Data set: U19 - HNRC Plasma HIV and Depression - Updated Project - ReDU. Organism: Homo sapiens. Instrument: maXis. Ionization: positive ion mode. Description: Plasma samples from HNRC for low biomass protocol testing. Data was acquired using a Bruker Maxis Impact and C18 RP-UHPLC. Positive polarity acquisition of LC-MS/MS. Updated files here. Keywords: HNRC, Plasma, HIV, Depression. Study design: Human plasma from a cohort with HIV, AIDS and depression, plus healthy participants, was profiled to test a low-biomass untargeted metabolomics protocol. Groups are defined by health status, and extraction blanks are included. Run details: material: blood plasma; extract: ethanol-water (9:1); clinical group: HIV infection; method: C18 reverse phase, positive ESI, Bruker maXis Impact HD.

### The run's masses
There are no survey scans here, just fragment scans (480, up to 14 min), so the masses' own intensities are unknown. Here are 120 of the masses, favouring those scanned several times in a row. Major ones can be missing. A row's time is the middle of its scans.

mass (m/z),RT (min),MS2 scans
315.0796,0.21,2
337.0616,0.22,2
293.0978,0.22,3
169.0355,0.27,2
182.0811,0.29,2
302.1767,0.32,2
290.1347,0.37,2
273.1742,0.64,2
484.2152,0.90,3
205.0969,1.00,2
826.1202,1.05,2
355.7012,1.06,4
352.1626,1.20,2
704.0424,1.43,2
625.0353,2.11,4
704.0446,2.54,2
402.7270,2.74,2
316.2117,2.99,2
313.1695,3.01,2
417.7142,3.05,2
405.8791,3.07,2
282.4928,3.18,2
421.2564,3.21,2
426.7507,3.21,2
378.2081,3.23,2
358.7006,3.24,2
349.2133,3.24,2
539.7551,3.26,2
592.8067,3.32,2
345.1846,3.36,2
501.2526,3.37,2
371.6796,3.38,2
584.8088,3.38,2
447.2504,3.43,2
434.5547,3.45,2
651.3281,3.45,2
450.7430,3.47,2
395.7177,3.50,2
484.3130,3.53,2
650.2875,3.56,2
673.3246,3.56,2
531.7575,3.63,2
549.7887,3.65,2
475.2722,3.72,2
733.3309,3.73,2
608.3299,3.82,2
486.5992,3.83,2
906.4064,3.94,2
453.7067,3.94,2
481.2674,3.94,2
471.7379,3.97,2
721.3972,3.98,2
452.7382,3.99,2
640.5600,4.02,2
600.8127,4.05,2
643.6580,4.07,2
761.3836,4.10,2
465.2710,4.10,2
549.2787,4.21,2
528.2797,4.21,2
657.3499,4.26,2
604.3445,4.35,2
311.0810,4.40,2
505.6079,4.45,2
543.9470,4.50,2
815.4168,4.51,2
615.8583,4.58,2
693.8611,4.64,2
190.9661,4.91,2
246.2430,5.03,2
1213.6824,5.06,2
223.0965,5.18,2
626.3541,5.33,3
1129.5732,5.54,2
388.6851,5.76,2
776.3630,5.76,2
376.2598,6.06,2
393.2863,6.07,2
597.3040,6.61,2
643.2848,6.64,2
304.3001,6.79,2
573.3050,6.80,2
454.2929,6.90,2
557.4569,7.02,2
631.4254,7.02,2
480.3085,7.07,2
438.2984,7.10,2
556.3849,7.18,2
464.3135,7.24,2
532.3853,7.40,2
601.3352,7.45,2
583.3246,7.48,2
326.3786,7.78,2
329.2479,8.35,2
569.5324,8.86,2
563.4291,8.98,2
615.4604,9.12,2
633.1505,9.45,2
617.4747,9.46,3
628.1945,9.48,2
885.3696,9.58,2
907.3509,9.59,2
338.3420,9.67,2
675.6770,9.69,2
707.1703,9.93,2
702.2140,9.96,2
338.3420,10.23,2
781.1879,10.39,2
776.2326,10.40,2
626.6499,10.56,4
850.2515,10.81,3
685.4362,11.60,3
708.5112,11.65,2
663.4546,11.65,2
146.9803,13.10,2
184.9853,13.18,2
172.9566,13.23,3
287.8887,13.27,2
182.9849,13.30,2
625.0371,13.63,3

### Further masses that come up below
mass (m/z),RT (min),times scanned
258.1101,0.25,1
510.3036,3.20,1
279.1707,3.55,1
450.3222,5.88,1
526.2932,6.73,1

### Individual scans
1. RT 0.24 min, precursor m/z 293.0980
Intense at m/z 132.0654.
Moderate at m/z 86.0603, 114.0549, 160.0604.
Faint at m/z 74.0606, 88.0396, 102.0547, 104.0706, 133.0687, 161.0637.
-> [M+H]+, C10H16N2O8, O=C(O)CN(CCN(CC(=O)O)CC(=O)O)CC(=O)O, EDTA [level 2].
Peaks: 74.0606 = C3H8NO+ | 86.0603 = C4H8NO+ | 88.0396 = C3H6NO2+ | 102.0547 = C4H8NO2+ | 104.0706 = C4H10NO2+ | 114.0549 = C5H8NO2+ | 132.0654 = C5H10NO3+ | 160.0604 = C6H10NO4+ (piece *CCN(CC(=O)O)CC(=O)O)

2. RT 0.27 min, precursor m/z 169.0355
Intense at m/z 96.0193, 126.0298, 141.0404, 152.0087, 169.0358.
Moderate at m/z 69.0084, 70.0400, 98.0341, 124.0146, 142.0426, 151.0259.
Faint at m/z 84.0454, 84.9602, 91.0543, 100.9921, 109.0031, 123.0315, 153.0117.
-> C5H4N4O3, seen as [M+H]+. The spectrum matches Uric acid, O=c1[nH]c(=O)c2[nH]c(=O)[nH]c2[nH]1 (MSI level 2).
Peaks: 69.0084 = C2HN2O+ | 96.0193 = C3H2N3O+ | 98.0341 = C3H4N3O+ | 124.0146 = C4H2N3O2+ | 126.0298 = C4H4N3O2+ | 141.0404 = C4H5N4O2+ | 151.0259 = C5H3N4O2+ | 169.0358 = C5H5N4O3+ (precursor)

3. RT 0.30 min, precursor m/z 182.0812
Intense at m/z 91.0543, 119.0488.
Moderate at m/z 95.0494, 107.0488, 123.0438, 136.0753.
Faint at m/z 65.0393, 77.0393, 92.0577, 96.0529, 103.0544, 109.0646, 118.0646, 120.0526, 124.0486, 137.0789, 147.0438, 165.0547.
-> [M+H]+, C9H11NO3, NC(Cc1ccc(O)cc1)C(=O)O, Tyrosine [level 2] Stereochemistry is not determined.
Peaks: 65.0393 = C5H5+ | 77.0393 = C6H5+ phenyl | 91.0543 = C7H7+ benzyl/tropylium | 95.0494 = C6H7O+ (piece *c1ccc(O)cc1) | 103.0544 = C8H7+ | 107.0488 = C7H7O+ hydroxybenzyl | 109.0646 = C7H9O+ (piece *Cc1ccc(O)cc1) | 118.0646 = C8H8N+ | 119.0488 = C8H7O+ | 123.0438 = C7H7O2+ | 136.0753 = C8H10NO+ tyrosine immonium | 147.0438 = C9H7O2+ | 165.0547 = C9H9O3+

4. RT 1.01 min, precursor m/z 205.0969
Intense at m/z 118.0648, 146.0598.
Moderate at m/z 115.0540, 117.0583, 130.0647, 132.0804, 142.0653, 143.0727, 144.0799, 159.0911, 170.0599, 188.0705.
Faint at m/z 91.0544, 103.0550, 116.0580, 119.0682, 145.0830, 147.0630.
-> [M+H]+ of Tryptophan (C11H12N2O2); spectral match. NC(Cc1c[nH]c2ccccc12)C(=O)O A positional isomer or stereoisomer could give the same spectrum.
Peaks: 91.0544 = C7H7+ | 115.0540 = C9H7+ | 118.0648 = C8H8N+ (piece *c1c[nH]c2ccccc12) | 130.0647 = C9H8N+ indolylmethyl (quinolinium) | 132.0804 = C9H10N+ (piece *Cc1c[nH]c2ccccc12) | 142.0653 = C10H8N+ | 143.0727 = C10H9N+• | 144.0799 = C10H10N+ | 146.0598 = C9H8NO+ | 159.0911 = C10H11N2+ tryptophan immonium | 170.0599 = C11H8NO+ | 188.0705 = C11H10NO2+

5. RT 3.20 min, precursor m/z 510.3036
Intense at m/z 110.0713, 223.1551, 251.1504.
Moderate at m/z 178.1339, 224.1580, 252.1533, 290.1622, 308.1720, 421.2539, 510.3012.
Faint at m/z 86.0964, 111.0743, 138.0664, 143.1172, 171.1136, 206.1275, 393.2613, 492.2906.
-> Tentatively CC(C)CC(NC(=O)CNC(=O)C(CC(C)C)NC(=O)C(N)Cc1cnc[nH]1)C(=O)NC(C)C(=O)O or a related isomer (C23H39N7O6, [M+H]+).
Peaks: 86.0964 = C5H12N+ | 110.0713 = C5H8N3+ | 138.0664 = C6H8N3O+ | 143.1172 = C7H15N2O+ | 171.1136 = C8H15N2O2+ | 178.1339 = C10H16N3+ | 223.1551 = C11H19N4O+ | 251.1504 = C12H19N4O2+ | 308.1720 = C14H22N5O3+ | 393.2613 = C19H33N6O3+ | 421.2539 = C20H33N6O4+ | 492.2906 = C23H38N7O5+ | 510.3012 = C23H40N7O6+ (precursor)
Candidates for C23H39N7O6 [M+H]+, with the chance of each: CC(C)CC(NC(=O)CNC(=O)C(CC(C)C)NC(=O)C(N)Cc1cnc[nH]1)C(=O)NC(C)C(=O)O: 32% | CCC(C)C(NC(=O)C(N)Cc1cnc[nH]1)C(=O)NCC(=O)NC(CC(C)C)C(=O)NC(C)C(=O)O (in silico): 3% | something else: 65%

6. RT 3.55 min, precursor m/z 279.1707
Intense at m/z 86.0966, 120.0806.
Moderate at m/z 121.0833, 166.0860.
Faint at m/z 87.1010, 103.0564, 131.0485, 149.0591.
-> Tentatively H-Phe-Leu-OH, CC(C)CC(NC(=O)C(N)Cc1ccccc1)C(=O)O or a related isomer (C15H22N2O3, [M+H]+).
Peaks: 86.0966 = C5H12N+ | 120.0806 = C8H10N+ | 166.0860 = C9H12NO2+

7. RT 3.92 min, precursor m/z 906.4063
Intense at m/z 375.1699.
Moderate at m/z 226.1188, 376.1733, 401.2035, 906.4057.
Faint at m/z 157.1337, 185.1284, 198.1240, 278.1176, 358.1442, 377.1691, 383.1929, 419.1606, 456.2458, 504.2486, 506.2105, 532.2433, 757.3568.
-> Tentatively CSCCC(NC(=O)C(CCC(N)=O)NC(=O)C1CCCN1C(=O)C(CCSC)NC(=O)C(CC(=O)O)NC(=O)C(NC(=O)C(CC(C)C)NC(=O)C(C)N)C(C)O)C(=O)O or a related isomer (C37H63N9O13S2, [M+H]+).
Peaks: 185.1284 = C9H17N2O2+ | 906.4057 = C37H64N9O13S2+ (precursor)
Candidates for C37H63N9O13S2 [M+H]+, with the chance of each: CSCCC(NC(=O)C(CCC(N)=O)NC(=O)C1CCCN1C(=O)C(CCSC)NC(=O)C(CC(=O)O)NC(=O)C(NC(=O)C(CC(C)C)NC(=O)C(C)N)C(C)O)C(=O)O: 40% | CSCCC(NC(=O)C(CCC(N)=O)NC(=O)C1CCCN1C(=O)C(CCSC)NC(=O)C(CC(=O)O)NC(=O)C(NC(=O)C(C)NC(=O)C(N)CC(C)C)C(C)O)C(=O)O (in silico): 3% | something else: 57%

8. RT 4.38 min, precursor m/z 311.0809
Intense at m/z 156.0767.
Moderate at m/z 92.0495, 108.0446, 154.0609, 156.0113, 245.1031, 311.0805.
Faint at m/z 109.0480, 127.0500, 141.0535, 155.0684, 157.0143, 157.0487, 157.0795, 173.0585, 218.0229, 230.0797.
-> Likely Sulfadimethoxine, COc1cc(NS(=O)(=O)c2ccc(N)cc2)nc(OC)n1 (C12H14N4O4S, [M+H]+).
Peaks: 92.0495 = C6H6N+ (piece *c1ccc(N)cc1) | 108.0446 = C6H6NO+ | 127.0500 = C5H7N2O2+ | 154.0609 = C6H8N3O2+ (piece *Nc1cc(OC)nc(OC)n1) | 156.0113 = C6H6NO2S+ (piece *S(=O)(=O)c1ccc(N)cc1) | 156.0767 = C6H10N3O2+ (piece *Nc1cc(OC)nc(OC)n1) | 218.0229 = C6H8N3O4S+ (piece *S(=O)(=O)Nc1cc(OC)nc(OC)n1) | 245.1031 = C12H13N4O2+ | 311.0805 = C12H15N4O4S+ (precursor)
Candidates for C12H14N4O4S [M+H]+, with the chance of each: Sulfadimethoxine, COc1cc(NS(=O)(=O)c2ccc(N)cc2)nc(OC)n1: 79% | sulphamoprine, COc1cc(OC)nc(NS(=O)(=O)c2ccc(N)cc2)n1: 9% | Sulfadoxine, COc1ncnc(NS(=O)(=O)c2ccc(N)cc2)c1OC: 5% | something else: 7%

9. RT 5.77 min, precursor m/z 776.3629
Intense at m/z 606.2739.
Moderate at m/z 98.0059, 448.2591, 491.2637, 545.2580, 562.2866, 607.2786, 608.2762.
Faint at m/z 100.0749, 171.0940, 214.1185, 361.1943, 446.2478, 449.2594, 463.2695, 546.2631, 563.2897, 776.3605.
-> Cobicistat, CC(C)c1nc(CN(C)C(=O)NC(CCN2CCOCC2)C(=O)NC(CCC(Cc2ccccc2)NC(=O)OCc2cncs2)Cc2ccccc2)cs1; C40H53N7O5S2, [M+H]+. No standard was run. Likely class: Carboxylic acids and derivatives.
Peaks: 98.0059 = C4H4NS+ (piece *Cc1cncs1) | 606.2739 = C32H40N5O5S+ | 776.3605 = C40H54N7O5S2+ (precursor)
Candidates for C40H53N7O5S2 [M+H]+, with the chance of each: Cobicistat, CC(C)c1nc(CN(C)C(=O)NC(CCN2CCOCC2)C(=O)NC(CCC(Cc2ccccc2)NC(=O)OCc2cncs2)Cc2ccccc2)cs1: 93% | something else: 7%

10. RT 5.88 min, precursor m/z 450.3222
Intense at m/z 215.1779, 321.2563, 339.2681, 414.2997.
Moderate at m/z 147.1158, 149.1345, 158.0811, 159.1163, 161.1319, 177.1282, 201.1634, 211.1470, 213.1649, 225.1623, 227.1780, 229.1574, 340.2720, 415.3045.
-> Likely Glycoursodeoxycholic acid, CC(CCC(=O)NCC(=O)O)C1CCC2C3C(O)CC4CC(O)CCC4(C)C3CCC12C (C26H43NO5, [M+H]+).
Peaks: 147.1158 = C11H15+ | 158.0811 = C7H12NO3+ (piece *C(C)CCC(=O)NCC(=O)O) | 159.1163 = C12H15+ | 161.1319 = C12H17+ | 177.1282 = C12H17O+ | 201.1634 = C15H21+ | 211.1470 = C16H19+ | 321.2563 = C24H33+ | 339.2681 = C24H35O+ | 414.2997 = C26H40NO3+
Candidates for C26H43NO5 [M+H]+, with the chance of each: Glycoursodeoxycholic acid, CC(CCC(=O)NCC(=O)O)C1CCC2C3C(O)CC4CC(O)CCC4(C)C3CCC12C: 81% | glycodeoxycholic acid, CC(CCC(=O)NCC(=O)O)C1CCC2C3CCC4CC(O)CCC4(C)C3CC(O)C12C: 3% | something else: 16%

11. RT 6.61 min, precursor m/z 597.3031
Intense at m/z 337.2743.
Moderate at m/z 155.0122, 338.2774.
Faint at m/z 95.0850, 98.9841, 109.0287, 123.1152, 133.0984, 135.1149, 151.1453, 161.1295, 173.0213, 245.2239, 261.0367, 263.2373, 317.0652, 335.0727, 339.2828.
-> A weak lead: LPI 18:2, C27H49O12P, [M+H]+.
Peaks: 98.9841 = H4O4P+ | 173.0213 = C3H10O6P+ | 261.0367 = C6H14O9P+ | 263.2373 = C18H31O+ | 335.0727 = C9H20O11P+ | 337.2743 = C21H37O3+

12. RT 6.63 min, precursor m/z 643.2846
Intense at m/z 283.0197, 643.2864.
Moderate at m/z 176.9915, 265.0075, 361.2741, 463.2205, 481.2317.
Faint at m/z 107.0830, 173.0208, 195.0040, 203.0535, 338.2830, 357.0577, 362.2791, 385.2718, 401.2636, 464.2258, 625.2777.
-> A weak lead: LPI 20:4, C29H49O12P, [M+Na]+.
Peaks: 176.9915 = C3H7NaO5P+ | 265.0075 = C6H11NaO8P+ | 283.0197 = C6H13NaO9P+ | 357.0577 = C11H18O11P+ | 361.2741 = C23H37O3+ | 463.2205 = C23H37NaO6P+ | 481.2317 = C23H39NaO7P+ | 643.2864 = C29H49NaO12P+ (precursor)

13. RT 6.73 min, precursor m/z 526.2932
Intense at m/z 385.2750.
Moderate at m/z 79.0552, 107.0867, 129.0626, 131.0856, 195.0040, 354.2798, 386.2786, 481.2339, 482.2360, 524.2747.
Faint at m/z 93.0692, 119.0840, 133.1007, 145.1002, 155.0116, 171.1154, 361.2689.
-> Lipid: LPE 22:6 (C27H44NO7P, [M+H]+). Double-bond position and branching are not determined.
Peaks: 79.0552 = C6H7+ | 93.0692 = C7H9+ | 131.0856 = C10H11+ | 133.1007 = C10H13+ | 145.1002 = C11H13+ | 354.2798 = C24H36NO+ | 385.2750 = C25H37O3+ | 481.2339 = C25H38O7P+

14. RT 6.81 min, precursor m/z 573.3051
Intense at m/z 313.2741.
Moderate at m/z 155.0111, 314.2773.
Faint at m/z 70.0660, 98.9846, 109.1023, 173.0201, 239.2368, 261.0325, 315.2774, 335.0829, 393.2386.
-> Probably LPI 16:0, C25H49O12P, as [M+H]+.
Peaks: 155.0111 = C3H8O5P+ | 313.2741 = C19H37O3+

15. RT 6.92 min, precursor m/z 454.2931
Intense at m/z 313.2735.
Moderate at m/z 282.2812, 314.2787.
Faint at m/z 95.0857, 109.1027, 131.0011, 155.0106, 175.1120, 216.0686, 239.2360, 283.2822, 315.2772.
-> Fragments are those of a lysophosphatidylethanolamine. Mass fits LPE 16:0, C21H44NO7P, as [M+H]+. The spectrum gives chain length, not branching or attachment site.
Peaks: 155.0106 = C3H8O5P+ | 239.2360 = C16H31O+ | 313.2735 = C19H37O3+

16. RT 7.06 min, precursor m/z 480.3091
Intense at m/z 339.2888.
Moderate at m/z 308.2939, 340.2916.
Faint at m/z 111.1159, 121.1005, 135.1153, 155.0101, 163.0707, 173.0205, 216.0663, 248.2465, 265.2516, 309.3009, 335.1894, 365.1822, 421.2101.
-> lysophosphatidylethanolamine; LPE 18:1; C23H46NO7P; [M+H]+. Double-bond position and branching are not determined.
Peaks: 121.1005 = C9H13+ | 155.0101 = C3H8O5P+ | 173.0205 = C3H10O6P+ | 265.2516 = C18H33O+ | 308.2939 = C20H38NO+ | 339.2888 = C21H39O3+

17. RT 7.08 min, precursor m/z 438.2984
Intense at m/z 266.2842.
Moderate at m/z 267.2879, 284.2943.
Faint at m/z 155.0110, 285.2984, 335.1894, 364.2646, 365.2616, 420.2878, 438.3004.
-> C21H44NO6P, [M+H]+: LPE O-16:1 or an isomer (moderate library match). The chain is known only by its carbons and double bonds.
Peaks: 155.0110 = C3H8O5P+ | 266.2842 = C18H36N+ | 284.2943 = C18H38NO+ | 420.2878 = C21H43NO5P+ | 438.3004 = C21H45NO6P+ (precursor)

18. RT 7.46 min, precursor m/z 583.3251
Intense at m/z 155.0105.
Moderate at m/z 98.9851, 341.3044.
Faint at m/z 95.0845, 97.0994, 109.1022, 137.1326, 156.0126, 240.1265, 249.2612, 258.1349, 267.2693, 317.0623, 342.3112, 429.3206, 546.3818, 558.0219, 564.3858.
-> Probably LPI 18:0, C27H53O12P, as [M+H-H2O]+.
Peaks: 155.0105 = C3H8O5P+ | 267.2693 = C18H35O+ | 317.0623 = C9H18O10P+ | 341.3044 = C21H41O3+

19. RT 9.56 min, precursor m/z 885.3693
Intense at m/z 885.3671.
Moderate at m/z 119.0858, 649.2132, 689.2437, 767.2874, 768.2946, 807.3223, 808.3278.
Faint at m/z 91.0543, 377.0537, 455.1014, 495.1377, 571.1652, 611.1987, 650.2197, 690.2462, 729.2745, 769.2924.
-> Tentatively CC(C)(c1ccccc1)c1ccc(OP2(=O)OCC3(CO2)COP(=O)(Oc2ccc(C(C)(C)c4ccccc4)cc2C(C)(C)c2ccccc2)OC3)c(C(C)(C)c2ccccc2)c1 (C53H58O8P2, [M+H]+).
Peaks: 91.0543 = C7H7+ | 119.0858 = C9H11+ | 377.0537 = C14H19O8P2+ | 455.1014 = C20H25O8P2+ | 611.1987 = C39H32O5P+ | 729.2745 = C41H47O8P2+ | 767.2874 = C44H49O8P2+ | 807.3223 = C47H53O8P2+ | 885.3671 = C53H59O8P2+ (precursor)
Candidates for C53H58O8P2 [M+H]+, with the chance of each: CC(C)(c1ccccc1)c1ccc(OP2(=O)OCC3(CO2)COP(=O)(Oc2ccc(C(C)(C)c4ccccc4)cc2C(C)(C)c2ccccc2)OC3)c(C(C)(C)c2ccccc2)c1: 55% | something else: 45%

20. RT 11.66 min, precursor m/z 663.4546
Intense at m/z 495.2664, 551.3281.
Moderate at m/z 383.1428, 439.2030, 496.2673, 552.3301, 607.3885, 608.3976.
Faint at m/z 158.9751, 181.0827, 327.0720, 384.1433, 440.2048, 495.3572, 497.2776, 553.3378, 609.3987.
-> Level 2: Tris(2,4-di-tert-butylphenyl)phosphate | C42H63O4P | [M+H]+ | CC(C)(C)c1ccc(OP(=O)(Oc2ccc(C(C)(C)C)cc2C(C)(C)C)Oc2ccc(C(C)(C)C)cc2C(C)(C)C)c(C(C)(C)C)c1.
Peaks: 439.2030 = C26H32O4P+ | 495.2664 = C30H40O4P+ | 551.3281 = C34H48O4P+ | 607.3885 = C38H56O4P+ | 608.3976 = C38H57O4P+•

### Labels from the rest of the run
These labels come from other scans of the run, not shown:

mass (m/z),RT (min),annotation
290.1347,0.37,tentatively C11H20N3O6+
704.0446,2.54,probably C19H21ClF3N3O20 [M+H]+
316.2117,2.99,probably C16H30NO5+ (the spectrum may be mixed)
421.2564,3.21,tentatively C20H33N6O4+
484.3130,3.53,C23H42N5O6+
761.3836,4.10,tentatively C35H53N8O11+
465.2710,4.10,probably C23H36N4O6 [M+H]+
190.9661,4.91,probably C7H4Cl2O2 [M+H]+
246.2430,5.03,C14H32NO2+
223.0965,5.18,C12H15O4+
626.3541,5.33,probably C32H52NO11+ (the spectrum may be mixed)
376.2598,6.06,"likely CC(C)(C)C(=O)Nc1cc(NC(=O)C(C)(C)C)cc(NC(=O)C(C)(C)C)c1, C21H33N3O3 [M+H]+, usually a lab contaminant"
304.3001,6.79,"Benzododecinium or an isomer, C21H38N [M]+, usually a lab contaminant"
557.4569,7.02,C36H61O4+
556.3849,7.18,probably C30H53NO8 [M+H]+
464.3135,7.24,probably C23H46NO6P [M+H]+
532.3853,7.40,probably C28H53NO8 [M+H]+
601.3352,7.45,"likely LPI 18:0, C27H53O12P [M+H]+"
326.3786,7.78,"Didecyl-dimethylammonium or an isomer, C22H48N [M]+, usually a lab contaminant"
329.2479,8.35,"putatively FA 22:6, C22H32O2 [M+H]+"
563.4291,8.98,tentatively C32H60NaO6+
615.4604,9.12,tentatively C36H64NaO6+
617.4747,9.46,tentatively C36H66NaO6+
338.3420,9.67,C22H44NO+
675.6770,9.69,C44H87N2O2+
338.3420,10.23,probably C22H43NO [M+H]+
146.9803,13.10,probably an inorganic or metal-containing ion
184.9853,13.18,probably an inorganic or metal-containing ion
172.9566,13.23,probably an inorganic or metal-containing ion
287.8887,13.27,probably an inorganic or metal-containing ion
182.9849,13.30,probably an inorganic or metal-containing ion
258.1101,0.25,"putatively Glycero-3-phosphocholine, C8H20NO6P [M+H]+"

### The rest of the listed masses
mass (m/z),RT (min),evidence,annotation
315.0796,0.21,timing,"probably [M+Na]+ of the molecule that gives 293.0978 (putatively EDTA), usually a lab contaminant"
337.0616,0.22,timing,"probably [M+2Na-H]+ of the molecule that gives 293.0978 (putatively EDTA), usually a lab contaminant"
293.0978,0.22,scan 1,"putatively EDTA, C10H16N2O8 [M+H]+, usually a lab contaminant"
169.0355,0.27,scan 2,"putatively Uric acid, C5H4N4O3 [M+H]+"
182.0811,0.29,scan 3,"putatively Tyrosine, C9H11NO3 [M+H]+"
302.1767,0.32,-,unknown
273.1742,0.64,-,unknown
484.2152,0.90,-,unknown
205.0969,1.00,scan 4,"putatively Tryptophan, C11H12N2O2 [M+H]+"
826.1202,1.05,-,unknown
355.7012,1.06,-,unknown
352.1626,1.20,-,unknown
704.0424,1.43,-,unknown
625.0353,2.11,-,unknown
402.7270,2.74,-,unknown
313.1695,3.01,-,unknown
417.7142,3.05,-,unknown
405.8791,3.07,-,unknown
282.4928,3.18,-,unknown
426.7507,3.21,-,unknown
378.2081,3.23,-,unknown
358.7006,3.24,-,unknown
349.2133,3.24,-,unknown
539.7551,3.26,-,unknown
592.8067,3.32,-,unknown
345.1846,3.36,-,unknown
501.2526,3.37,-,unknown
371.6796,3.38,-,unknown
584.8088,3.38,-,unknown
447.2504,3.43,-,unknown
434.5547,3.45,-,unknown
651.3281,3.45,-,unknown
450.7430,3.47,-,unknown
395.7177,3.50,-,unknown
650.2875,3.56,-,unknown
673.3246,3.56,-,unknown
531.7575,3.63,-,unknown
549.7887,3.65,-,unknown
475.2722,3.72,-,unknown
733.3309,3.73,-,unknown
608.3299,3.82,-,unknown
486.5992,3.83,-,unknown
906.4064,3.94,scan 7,"tentatively CSCCC(NC(=O)C(CCC(N)=O)NC(=O)C1CCCN1C(=O)C(CCSC)NC(=O)C(CC(=O)O)NC(=O)C(NC(=O)C(CC(C)C)NC(=O)C(C)N)C(C)O)C(=O)O or an isomer, C37H63N9O13S2 [M+H]+"
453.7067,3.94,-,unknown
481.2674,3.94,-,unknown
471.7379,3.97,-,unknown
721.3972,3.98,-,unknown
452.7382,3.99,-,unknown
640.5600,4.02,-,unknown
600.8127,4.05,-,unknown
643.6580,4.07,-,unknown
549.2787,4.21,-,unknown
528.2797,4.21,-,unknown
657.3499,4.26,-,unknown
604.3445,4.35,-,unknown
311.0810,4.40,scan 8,"likely Sulfadimethoxine, C12H14N4O4S [M+H]+, often an added standard"
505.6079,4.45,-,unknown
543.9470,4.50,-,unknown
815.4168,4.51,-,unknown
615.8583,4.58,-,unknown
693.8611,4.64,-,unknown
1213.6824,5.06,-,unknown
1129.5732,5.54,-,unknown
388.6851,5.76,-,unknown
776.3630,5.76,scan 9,"Cobicistat, C40H53N7O5S2 [M+H]+"
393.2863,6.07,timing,"probably [M+NH4]+ of the molecule that gives 376.2598 (C21H33N3O3), usually a lab contaminant"
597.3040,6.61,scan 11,"tentatively LPI 18:2, C27H49O12P [M+H]+"
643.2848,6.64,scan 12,"tentatively LPI 20:4, C29H49O12P [M+Na]+"
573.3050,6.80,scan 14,"likely LPI 16:0, C25H49O12P [M+H]+"
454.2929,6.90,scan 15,"LPE 16:0, C21H44NO7P [M+H]+"
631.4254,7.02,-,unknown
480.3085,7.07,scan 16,"LPE 18:1, C23H46NO7P [M+H]+"
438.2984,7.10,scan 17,"tentatively LPE O-16:1 or an isomer, C21H44NO6P [M+H]+"
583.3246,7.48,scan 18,"likely LPI 18:0, C27H53O12P [M+H-H2O]+"
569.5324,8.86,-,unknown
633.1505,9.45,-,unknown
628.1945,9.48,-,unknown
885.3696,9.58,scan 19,"tentatively CC(C)(c1ccccc1)c1ccc(OP2(=O)OCC3(CO2)COP(=O)(Oc2ccc(C(C)(C)c4ccccc4)cc2C(C)(C)c2ccccc2)OC3)c(C(C)(C)c2ccccc2)c1, C53H58O8P2 [M+H]+, usually a lab contaminant"
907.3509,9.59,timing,"probably [M+Na]+ of the molecule that gives 885.3696 (C53H58O8P2), usually a lab contaminant"
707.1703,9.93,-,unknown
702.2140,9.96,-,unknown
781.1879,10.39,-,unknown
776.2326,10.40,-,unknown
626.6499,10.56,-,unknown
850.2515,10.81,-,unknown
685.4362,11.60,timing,"probably [M+Na]+ of the molecule that gives 663.4546 (putatively Tris(2,4-di-tert-butylphenyl)phosphate), usually a lab contaminant"
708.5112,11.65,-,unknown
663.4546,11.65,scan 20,"putatively Tris(2,4-di-tert-butylphenyl)phosphate, C42H63O4P [M+H]+, usually a lab contaminant"
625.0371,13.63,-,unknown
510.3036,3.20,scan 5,"tentatively CC(C)CC(NC(=O)CNC(=O)C(CC(C)C)NC(=O)C(N)Cc1cnc[nH]1)C(=O)NC(C)C(=O)O or an isomer, C23H39N7O6 [M+H]+"
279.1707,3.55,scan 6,"tentatively H-Phe-Leu-OH or an isomer, C15H22N2O3 [M+H]+"
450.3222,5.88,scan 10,"likely Glycoursodeoxycholic acid, C26H43NO5 [M+H]+"
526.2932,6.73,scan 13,"LPE 22:6, C27H44NO7P [M+H]+"

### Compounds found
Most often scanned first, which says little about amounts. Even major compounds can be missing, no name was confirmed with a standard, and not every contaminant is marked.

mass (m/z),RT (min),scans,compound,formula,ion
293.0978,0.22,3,"putatively EDTA, usually a lab contaminant",C10H16N2O8,[M+H]+
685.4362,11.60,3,"putatively Tris(2,4-di-tert-butylphenyl)phosphate, usually a lab contaminant",C42H63O4P,probably [M+Na]+
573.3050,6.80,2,likely LPI 16:0,C25H49O12P,[M+H]+
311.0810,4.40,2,"likely Sulfadimethoxine, often an added standard",C12H14N4O4S,[M+H]+
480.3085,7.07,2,LPE 18:1,C23H46NO7P,[M+H]+
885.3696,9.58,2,"tentatively CC(C)(c1ccccc1)c1ccc(OP2(=O)OCC3(CO2)COP(=O)(Oc2ccc(C(C)(C)c4ccccc4)cc2C(C)(C)c2ccccc2)OC3)c(C(C)(C)c2ccccc2)c1, usually a lab contaminant",C53H58O8P2,[M+H]+
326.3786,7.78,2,"Didecyl-dimethylammonium or an isomer, usually a lab contaminant",C22H48N,[M]+
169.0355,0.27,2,putatively Uric acid,C5H4N4O3,[M+H]+
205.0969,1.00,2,putatively Tryptophan,C11H12N2O2,[M+H]+
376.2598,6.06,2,"likely CC(C)(C)C(=O)Nc1cc(NC(=O)C(C)(C)C)cc(NC(=O)C(C)(C)C)c1, usually a lab contaminant",C21H33N3O3,[M+H]+
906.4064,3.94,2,tentatively CSCCC(NC(=O)C(CCC(N)=O)NC(=O)C1CCCN1C(=O)C(CCSC)NC(=O)C(CC(=O)O)NC(=O)C(NC(=O)C(CC(C)C)NC(=O)C(C)N)C(C)O)C(=O)O or an isomer,C37H63N9O13S2,[M+H]+
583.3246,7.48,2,likely LPI 18:0,C27H53O12P,[M+H-H2O]+
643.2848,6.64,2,tentatively LPI 20:4,C29H49O12P,[M+Na]+
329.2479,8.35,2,putatively FA 22:6,C22H32O2,[M+H]+
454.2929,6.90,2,LPE 16:0,C21H44NO7P,[M+H]+
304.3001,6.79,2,"Benzododecinium or an isomer, usually a lab contaminant",C21H38N,[M]+
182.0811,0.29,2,putatively Tyrosine,C9H11NO3,[M+H]+
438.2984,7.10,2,tentatively LPE O-16:1 or an isomer,C21H44NO6P,[M+H]+
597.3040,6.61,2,tentatively LPI 18:2,C27H49O12P,[M+H]+
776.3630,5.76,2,Cobicistat,C40H53N7O5S2,[M+H]+
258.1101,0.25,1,putatively Glycero-3-phosphocholine,C8H20NO6P,[M+H]+
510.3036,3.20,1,tentatively CC(C)CC(NC(=O)CNC(=O)C(CC(C)C)NC(=O)C(N)Cc1cnc[nH]1)C(=O)NC(C)C(=O)O or an isomer,C23H39N7O6,[M+H]+
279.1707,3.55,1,tentatively H-Phe-Leu-OH or an isomer,C15H22N2O3,[M+H]+
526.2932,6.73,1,LPE 22:6,C27H44NO7P,[M+H]+
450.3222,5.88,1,likely Glycoursodeoxycholic acid,C26H43NO5,[M+H]+